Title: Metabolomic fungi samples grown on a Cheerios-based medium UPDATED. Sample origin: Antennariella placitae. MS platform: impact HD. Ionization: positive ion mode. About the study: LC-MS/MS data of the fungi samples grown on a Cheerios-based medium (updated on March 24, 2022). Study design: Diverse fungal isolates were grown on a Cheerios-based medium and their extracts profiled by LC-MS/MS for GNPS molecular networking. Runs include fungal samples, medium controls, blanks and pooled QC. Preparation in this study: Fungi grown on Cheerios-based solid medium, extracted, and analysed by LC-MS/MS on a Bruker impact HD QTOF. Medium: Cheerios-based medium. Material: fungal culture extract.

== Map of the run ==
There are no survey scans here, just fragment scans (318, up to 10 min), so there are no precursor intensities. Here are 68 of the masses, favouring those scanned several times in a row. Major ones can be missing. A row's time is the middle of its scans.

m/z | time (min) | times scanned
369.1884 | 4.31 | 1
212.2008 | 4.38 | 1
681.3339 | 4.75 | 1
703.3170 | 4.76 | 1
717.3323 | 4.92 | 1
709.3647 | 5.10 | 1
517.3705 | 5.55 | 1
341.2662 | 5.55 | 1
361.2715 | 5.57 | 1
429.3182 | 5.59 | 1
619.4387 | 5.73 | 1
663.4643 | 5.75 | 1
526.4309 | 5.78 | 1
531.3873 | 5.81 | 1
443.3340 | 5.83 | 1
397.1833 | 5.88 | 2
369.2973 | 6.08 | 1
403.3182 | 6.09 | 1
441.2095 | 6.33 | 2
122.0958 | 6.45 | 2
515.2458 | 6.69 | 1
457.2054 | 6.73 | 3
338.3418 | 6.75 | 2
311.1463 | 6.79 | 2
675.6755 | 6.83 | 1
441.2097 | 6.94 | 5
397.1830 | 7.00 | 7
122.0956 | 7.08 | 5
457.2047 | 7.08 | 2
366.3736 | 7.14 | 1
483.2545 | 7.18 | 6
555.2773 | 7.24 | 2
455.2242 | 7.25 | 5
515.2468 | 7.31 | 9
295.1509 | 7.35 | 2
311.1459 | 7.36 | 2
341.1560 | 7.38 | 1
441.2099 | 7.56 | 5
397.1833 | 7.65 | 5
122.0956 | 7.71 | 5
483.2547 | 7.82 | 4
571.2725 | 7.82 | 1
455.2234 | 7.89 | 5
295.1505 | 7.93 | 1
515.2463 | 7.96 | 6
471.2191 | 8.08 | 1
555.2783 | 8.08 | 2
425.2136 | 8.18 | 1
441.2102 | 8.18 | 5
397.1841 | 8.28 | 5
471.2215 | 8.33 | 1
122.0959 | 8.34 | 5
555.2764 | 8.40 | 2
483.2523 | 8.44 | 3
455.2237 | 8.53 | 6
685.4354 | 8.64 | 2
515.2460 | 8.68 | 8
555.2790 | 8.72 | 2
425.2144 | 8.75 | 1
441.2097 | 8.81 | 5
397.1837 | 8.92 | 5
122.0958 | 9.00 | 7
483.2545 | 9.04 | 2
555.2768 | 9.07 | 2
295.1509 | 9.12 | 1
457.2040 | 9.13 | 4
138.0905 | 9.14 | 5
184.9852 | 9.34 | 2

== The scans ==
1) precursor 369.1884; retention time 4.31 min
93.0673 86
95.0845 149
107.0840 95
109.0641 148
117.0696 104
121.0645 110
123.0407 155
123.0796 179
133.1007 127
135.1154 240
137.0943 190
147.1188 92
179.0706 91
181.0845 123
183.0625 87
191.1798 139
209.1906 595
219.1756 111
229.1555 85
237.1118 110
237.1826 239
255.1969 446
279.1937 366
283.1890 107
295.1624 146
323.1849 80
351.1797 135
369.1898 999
[M+Na]+ of C17H30O7; a weak lead is 3-Hydroxytetradecane-1,3,4-tricarboxylate, CCCCCCCCCCC(C(=O)O)C(O)(CCC(=O)O)C(=O)O or something close to it. This scan alone may not settle the call. (p = 0.55).
Annotated peaks: 95.0845 C7H11+ | 109.0641 C7H9O+ | 117.0696 C9H9+ | 133.1007 C10H13+ | 137.0943 C7H14NaO+ | 191.1798 C14H23+ | 209.1906 C14H25O+ | 229.1555 C14H22NaO+ | 351.1797 C17H28NaO6+ | 369.1898 C17H30NaO7+ (precursor)
Ranked candidates for C17H30O7 [M+Na]+: 0.27 3-Hydroxytetradecane-1,3,4-tricarboxylate, CCCCCCCCCCC(C(=O)O)C(O)(CCC(=O)O)C(=O)O | 0.09 2-hydroxytetradecane-1,2,3-tricarboxylic acid, CCCCCCCCCCCC(C(=O)O)C(O)(CC(=O)O)C(=O)O | 0.64 none of these

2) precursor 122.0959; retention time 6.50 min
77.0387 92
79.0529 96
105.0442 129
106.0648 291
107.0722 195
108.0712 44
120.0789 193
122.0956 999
C8H12N+; most likely C8H11N as [M+H]+. No structure assigned. (p = 0.89).
Annotated peaks: 77.0387 C6H5+ | 79.0529 C6H7+ | 106.0648 C7H8N+ | 107.0722 C7H9N+• | 122.0956 C8H12N+ (precursor)
Ranked candidates for C8H11N [M+H]+: 0.21 2,4,6-Trimethylpyridine, Cc1cc(C)nc(C)c1 | 0.04 3,5-Xylidine, Cc1cc(C)cc(N)c1 | 0.03 2,3-Xylidine, Cc1cccc(N)c1C | 0.03 2,4-Dimethylaniline, Cc1ccc(N)c(C)c1 | 0.69 none of these

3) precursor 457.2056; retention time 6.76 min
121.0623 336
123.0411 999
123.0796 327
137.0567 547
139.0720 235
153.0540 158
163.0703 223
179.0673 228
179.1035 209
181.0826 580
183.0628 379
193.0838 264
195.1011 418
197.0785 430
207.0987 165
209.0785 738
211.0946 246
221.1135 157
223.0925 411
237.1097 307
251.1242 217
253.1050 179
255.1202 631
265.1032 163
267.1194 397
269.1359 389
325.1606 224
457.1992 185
C20H34NaO10+; most likely C20H34O10 as [M+Na]+. No structure assigned. This scan alone may not settle the call. (p = 0.73).
Annotated peaks: 139.0720 C6H12NaO2+ | 153.0540 C8H9O3+ | 207.0987 C10H16NaO3+ | 221.1135 C11H18NaO3+ | 251.1242 C12H20NaO4+ | 265.1032 C12H18NaO5+ | 325.1606 C15H26NaO6+ | 457.1992 C20H34NaO10+ (precursor)

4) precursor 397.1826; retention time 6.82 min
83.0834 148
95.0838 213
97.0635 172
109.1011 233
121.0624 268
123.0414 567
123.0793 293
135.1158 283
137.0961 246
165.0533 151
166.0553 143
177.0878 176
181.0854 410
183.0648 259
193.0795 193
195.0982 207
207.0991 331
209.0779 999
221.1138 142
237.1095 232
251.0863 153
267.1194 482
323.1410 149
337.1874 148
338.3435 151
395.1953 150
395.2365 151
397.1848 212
C18H30NaO8+; most likely C18H30O8 as [M+Na]+. No structure assigned. This scan alone may not settle the call. (p = 0.84).
Annotated peaks: 97.0635 C6H9O+ | 109.1011 C8H13+ | 135.1158 C10H15+ | 137.0961 C9H13O+ | 207.0991 C10H16NaO3+ | 221.1138 C11H18NaO3+ | 337.1874 C15H29O8+ | 397.1848 C18H30NaO8+ (precursor)

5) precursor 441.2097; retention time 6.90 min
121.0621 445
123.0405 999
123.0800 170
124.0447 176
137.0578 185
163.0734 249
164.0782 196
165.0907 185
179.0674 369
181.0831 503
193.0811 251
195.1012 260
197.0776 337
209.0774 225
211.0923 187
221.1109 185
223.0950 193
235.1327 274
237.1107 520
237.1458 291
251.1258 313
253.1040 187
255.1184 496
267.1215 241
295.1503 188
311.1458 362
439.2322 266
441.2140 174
C20H34NaO9+; most likely C20H34O9 as [M+Na]+. No structure assigned. This scan alone may not settle the call. (p = 0.81).
Annotated peaks: 165.0907 C10H13O2+ | 211.0923 C9H16NaO4+ | 237.1458 C12H22NaO3+ | 253.1040 C11H18NaO5+ | 295.1503 C14H24NaO5+

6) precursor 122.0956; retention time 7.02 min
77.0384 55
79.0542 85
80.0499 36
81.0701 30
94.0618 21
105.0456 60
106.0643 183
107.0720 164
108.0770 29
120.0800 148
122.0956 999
C8H12N+; most likely C8H11N as [M+H]+. No structure assigned. (p = 0.89).
Annotated peaks: 77.0384 C6H5+ | 79.0542 C6H7+ | 80.0499 C5H6N+ | 81.0701 C6H9+ | 106.0643 C7H8N+ | 107.0720 C7H9N+• | 122.0956 C8H12N+ (precursor)
Ranked candidates for C8H11N [M+H]+: 0.21 2,4,6-Trimethylpyridine, Cc1cc(C)nc(C)c1 | 0.04 3,5-Xylidine, Cc1cc(C)cc(N)c1 | 0.03 2,3-Xylidine, Cc1cccc(N)c1C | 0.03 2,4-Dimethylaniline, Cc1ccc(N)c(C)c1 | 0.69 none of these

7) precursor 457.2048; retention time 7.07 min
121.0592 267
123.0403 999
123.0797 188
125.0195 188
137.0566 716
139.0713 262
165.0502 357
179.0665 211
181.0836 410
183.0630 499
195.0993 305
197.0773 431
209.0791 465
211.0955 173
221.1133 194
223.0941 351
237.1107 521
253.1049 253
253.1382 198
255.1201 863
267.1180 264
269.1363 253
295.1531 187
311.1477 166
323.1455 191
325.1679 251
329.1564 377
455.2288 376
C20H34NaO10+; most likely C20H34O10 as [M+Na]+. No structure assigned. This scan alone may not settle the call. (p = 0.80).
Annotated peaks: 125.0195 C4H6NaO3+ | 211.0955 C11H15O4+ | 221.1133 C11H18NaO3+ | 323.1455 C15H24NaO6+

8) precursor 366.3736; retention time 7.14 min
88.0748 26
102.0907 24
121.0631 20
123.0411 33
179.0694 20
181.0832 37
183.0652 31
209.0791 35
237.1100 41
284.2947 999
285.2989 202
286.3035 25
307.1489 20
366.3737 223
[M+H]+ of C24H47NO; a weak lead is N-cyclohexyloctadecanamide, CCCCCCCCCCCCCCCCCC(=O)NC1CCCCC1 or something close to it. This scan alone may not settle the call. (p = 0.68).
Annotated peaks: 284.2947 C18H38NO+ | 366.3737 C24H48NO+ (precursor)

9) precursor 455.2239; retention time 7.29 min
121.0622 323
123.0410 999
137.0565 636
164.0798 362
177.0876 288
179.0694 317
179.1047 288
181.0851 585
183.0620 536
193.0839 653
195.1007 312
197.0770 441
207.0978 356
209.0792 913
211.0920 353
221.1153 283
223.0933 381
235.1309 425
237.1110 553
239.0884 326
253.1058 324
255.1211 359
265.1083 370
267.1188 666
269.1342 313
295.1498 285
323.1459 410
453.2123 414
C21H36NaO9+; most likely C21H36O9 as [M+Na]+. No structure assigned. (p = 0.87).
Annotated peaks: 207.0978 C10H16NaO3+ | 211.0920 C9H16NaO4+ | 239.0884 C10H16NaO5+ | 269.1342 C12H22NaO5+ | 295.1498 C14H24NaO5+ | 323.1459 C15H24NaO6+

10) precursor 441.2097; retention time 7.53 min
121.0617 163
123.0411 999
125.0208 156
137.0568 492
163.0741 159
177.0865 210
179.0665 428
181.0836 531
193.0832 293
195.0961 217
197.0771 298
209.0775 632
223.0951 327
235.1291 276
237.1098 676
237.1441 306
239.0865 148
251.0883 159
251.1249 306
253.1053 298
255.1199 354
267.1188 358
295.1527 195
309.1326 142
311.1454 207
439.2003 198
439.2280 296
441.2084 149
C20H34NaO9+; most likely C20H34O9 as [M+Na]+. No structure assigned. This scan alone may not settle the call. (p = 0.81).
Annotated peaks: 125.0208 C4H6NaO3+ | 237.1441 C12H22NaO3+ | 251.0883 C11H16NaO5+ | 251.1249 C12H20NaO4+ | 311.1454 C14H24NaO6+ | 441.2084 C20H34NaO9+ (precursor)

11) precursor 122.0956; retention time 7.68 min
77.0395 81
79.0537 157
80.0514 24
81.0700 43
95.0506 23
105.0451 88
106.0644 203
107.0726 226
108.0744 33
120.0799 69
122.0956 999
C8H12N+; most likely C8H11N as [M+H]+. No structure assigned. (p = 0.89).
Annotated peaks: 77.0395 C6H5+ | 79.0537 C6H7+ | 81.0700 C6H9+ | 106.0644 C7H8N+ | 107.0726 C7H9N+• | 122.0956 C8H12N+ (precursor)
Ranked candidates for C8H11N [M+H]+: 0.21 2,4,6-Trimethylpyridine, Cc1cc(C)nc(C)c1 | 0.04 3,5-Xylidine, Cc1cc(C)cc(N)c1 | 0.03 2,3-Xylidine, Cc1cccc(N)c1C | 0.03 2,4-Dimethylaniline, Cc1ccc(N)c(C)c1 | 0.69 none of these

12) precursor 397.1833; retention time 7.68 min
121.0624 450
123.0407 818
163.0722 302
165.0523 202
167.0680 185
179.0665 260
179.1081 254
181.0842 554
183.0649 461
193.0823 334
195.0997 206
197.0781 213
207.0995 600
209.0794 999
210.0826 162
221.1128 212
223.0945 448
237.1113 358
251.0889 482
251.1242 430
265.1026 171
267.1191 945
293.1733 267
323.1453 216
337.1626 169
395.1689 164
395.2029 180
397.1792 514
C18H30NaO8+; most likely C18H30O8 as [M+Na]+. No structure assigned. This scan alone may not settle the call. (p = 0.84).
Annotated peaks: 167.0680 C7H12NaO3+ | 207.0995 C10H16NaO3+ | 221.1128 C11H18NaO3+ | 251.0889 C11H16NaO5+ | 251.1242 C12H20NaO4+ | 265.1026 C12H18NaO5+ | 323.1453 C15H24NaO6+ | 397.1792 C18H30NaO8+ (precursor)

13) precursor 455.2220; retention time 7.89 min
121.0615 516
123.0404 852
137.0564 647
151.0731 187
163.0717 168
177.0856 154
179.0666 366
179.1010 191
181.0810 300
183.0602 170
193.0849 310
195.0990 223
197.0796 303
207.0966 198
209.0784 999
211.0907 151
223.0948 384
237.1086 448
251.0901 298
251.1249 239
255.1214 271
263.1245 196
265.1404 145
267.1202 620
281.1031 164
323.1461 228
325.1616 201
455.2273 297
C21H36NaO9+; most likely C21H36O9 as [M+Na]+. No structure assigned. (p = 0.89).
Annotated peaks: 151.0731 C7H12NaO2+ | 251.0901 C11H16NaO5+ | 251.1249 C12H20NaO4+ | 263.1245 C13H20NaO4+ | 265.1404 C13H22NaO4+ | 323.1461 C15H24NaO6+ | 455.2273 C21H36NaO9+ (precursor)

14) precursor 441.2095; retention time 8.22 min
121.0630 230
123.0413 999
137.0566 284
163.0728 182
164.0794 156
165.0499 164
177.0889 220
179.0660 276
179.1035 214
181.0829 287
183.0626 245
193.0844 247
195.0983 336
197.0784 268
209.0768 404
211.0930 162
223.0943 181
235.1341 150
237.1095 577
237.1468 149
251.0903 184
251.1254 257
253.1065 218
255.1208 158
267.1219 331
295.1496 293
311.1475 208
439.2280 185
C20H34NaO9+; most likely C20H34O9 as [M+Na]+. No structure assigned. This scan alone may not settle the call. (p = 0.80).
Annotated peaks: 211.0930 C9H16NaO4+ | 251.0903 C11H16NaO5+ | 253.1065 C13H17O5+ | 295.1496 C14H24NaO5+

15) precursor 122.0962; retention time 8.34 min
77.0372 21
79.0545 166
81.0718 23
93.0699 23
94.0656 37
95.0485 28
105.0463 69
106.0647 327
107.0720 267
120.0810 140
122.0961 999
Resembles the [M+H]+ spectrum of 3,5-Dimethylpyridine (Cc1cncc(C)c1, m/z 108.0808); the precursor differs by +CH2. That gives C8H11N ([M+H]+). Probably one more CH2 (methylated form or homolog); the site is not known. The scaffold is a hypothesis.
Annotated peaks: 77.0372 C6H5+ | 79.0545 C6H7+ | 93.0699 C7H9+ | 94.0656 C6H8N+ | 106.0647 C7H8N+ | 107.0720 C7H9N+• | 122.0961 C8H12N+ (precursor)

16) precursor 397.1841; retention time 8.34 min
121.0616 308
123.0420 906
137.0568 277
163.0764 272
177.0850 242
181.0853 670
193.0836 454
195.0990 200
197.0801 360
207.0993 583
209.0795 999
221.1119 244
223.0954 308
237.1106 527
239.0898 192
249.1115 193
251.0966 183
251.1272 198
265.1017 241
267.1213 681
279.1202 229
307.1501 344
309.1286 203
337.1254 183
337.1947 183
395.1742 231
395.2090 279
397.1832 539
C18H30NaO8+; most likely C18H30O8 as [M+Na]+. No structure assigned. This scan alone may not settle the call. (p = 0.84).
Annotated peaks: 207.0993 C10H16NaO3+ | 251.1272 C14H19O4+ | 307.1501 C15H24NaO5+ | 309.1286 C14H22NaO6+ | 337.1254 C15H22NaO7+ | 397.1832 C18H30NaO8+ (precursor)

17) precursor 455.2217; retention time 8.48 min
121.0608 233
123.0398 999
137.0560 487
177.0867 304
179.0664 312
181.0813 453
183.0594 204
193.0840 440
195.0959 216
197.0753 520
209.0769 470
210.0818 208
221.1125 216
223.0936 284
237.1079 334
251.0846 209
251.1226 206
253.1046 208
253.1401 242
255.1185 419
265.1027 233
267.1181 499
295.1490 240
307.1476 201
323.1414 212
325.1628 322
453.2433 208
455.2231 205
C21H36NaO9+; most likely C21H36O9 as [M+Na]+. No structure assigned.

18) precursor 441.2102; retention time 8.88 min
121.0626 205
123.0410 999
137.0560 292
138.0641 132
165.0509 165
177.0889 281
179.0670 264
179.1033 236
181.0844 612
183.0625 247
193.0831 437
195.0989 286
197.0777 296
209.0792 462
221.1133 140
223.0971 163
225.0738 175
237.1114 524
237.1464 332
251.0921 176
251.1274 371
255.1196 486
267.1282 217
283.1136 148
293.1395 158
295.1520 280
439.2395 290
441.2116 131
C20H34NaO9+; most likely C20H34O9 as [M+Na]+. No structure assigned. This scan alone may not settle the call. (p = 0.80).
Annotated peaks: 221.1133 C11H18NaO3+ | 251.1274 C14H19O4+ | 283.1136 C12H20NaO6+ | 295.1520 C14H24NaO5+ | 441.2116 C20H34NaO9+ (precursor)

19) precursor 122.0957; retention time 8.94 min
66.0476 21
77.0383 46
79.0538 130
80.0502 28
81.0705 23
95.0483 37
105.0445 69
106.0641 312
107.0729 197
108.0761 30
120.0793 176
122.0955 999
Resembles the [M+H]+ spectrum of 3,5-Dimethylpyridine (Cc1cncc(C)c1, m/z 108.0808); the precursor differs by +CH2. Formula C8H11N, [M+H]+. Likely change: one more CH2 (methylated form or homolog). The link is tentative.
Annotated peaks: 77.0383 C6H5+ | 79.0538 C6H7+ | 80.0502 C5H6N+ | 81.0705 C6H9+ | 106.0641 C7H8N+ | 107.0729 C7H9N+• | 122.0955 C8H12N+ (precursor)

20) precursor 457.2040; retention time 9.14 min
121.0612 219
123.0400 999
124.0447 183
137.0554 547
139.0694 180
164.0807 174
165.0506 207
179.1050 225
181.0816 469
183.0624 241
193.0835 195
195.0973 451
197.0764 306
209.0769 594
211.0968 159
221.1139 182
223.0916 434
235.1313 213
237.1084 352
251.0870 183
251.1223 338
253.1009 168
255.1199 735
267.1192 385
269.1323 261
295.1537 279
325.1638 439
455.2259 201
C20H34NaO10+; most likely C20H34O10 as [M+Na]+. No structure assigned. This scan alone may not settle the call. (p = 0.80).
Annotated peaks: 211.0968 C11H15O4+ | 221.1139 C11H18NaO3+ | 251.0870 C11H16NaO5+ | 295.1537 C16H23O5+

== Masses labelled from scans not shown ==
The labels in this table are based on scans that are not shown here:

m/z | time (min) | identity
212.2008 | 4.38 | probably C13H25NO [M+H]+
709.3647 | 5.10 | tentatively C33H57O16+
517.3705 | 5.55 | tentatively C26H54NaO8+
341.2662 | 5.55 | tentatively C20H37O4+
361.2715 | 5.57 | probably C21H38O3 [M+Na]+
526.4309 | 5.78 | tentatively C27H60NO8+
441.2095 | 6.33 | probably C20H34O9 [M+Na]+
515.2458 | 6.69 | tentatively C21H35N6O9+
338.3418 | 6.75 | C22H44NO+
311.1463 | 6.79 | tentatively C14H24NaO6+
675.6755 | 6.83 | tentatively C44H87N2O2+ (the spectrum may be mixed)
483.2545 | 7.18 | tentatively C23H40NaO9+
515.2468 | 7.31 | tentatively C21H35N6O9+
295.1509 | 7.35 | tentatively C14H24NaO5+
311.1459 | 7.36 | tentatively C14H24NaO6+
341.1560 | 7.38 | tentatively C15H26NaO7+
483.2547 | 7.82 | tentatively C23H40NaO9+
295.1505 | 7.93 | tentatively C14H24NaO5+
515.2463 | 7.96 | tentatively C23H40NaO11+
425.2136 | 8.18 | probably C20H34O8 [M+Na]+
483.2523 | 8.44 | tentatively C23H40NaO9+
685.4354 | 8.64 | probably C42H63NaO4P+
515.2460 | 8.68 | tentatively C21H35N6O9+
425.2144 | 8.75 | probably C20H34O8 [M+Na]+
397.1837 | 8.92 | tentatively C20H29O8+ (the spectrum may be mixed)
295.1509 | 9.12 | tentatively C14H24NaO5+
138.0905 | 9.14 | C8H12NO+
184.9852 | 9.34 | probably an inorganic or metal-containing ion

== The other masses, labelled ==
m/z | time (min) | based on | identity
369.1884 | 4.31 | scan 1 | tentatively 3-Hydroxytetradecane-1,3,4-tricarboxylate or an isomer, C17H30O7 [M+Na]+
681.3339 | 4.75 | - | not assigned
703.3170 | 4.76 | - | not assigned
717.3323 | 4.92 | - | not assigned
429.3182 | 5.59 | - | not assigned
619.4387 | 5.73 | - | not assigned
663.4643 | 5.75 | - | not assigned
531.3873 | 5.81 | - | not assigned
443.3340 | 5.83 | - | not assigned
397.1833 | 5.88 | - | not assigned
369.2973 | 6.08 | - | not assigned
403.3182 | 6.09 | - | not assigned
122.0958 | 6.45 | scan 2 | probably C8H11N [M+H]+
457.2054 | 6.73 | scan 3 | probably C20H34O10 [M+Na]+
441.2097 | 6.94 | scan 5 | probably C20H34O9 [M+Na]+
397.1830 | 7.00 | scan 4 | probably C18H30O8 [M+Na]+
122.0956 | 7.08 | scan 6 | probably C8H11N [M+H]+
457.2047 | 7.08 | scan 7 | probably C20H34O10 [M+Na]+
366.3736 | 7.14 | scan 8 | tentatively N-cyclohexyloctadecanamide or an isomer, C24H47NO [M+H]+, usually a lab contaminant
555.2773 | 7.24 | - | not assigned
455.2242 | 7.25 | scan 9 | probably C21H36O9 [M+Na]+
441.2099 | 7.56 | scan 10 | probably C20H34O9 [M+Na]+
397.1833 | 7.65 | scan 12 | probably C18H30O8 [M+Na]+
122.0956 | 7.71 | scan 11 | probably C8H11N [M+H]+
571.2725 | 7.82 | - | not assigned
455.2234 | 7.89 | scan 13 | probably C21H36O9 [M+Na]+
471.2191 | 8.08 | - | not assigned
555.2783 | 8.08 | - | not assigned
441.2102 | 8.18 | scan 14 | probably C20H34O9 [M+Na]+
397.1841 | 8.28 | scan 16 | probably C18H30O8 [M+Na]+
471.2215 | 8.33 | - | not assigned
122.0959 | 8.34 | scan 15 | probably C8H11N [M+H]+
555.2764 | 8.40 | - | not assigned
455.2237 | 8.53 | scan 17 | probably C21H36O9 [M+Na]+
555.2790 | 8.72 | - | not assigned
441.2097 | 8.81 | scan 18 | probably C20H34O9 [M+Na]+
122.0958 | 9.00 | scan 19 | probably C8H11N [M+H]+
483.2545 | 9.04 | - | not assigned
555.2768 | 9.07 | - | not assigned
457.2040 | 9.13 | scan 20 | probably C20H34O10 [M+Na]+

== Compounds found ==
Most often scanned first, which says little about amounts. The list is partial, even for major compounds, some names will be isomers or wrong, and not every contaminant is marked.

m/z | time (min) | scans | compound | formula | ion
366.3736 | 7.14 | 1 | tentatively N-cyclohexyloctadecanamide or an isomer, usually a lab contaminant | C24H47NO | [M+H]+
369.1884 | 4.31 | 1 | tentatively 3-Hydroxytetradecane-1,3,4-tricarboxylate or an isomer | C17H30O7 | [M+Na]+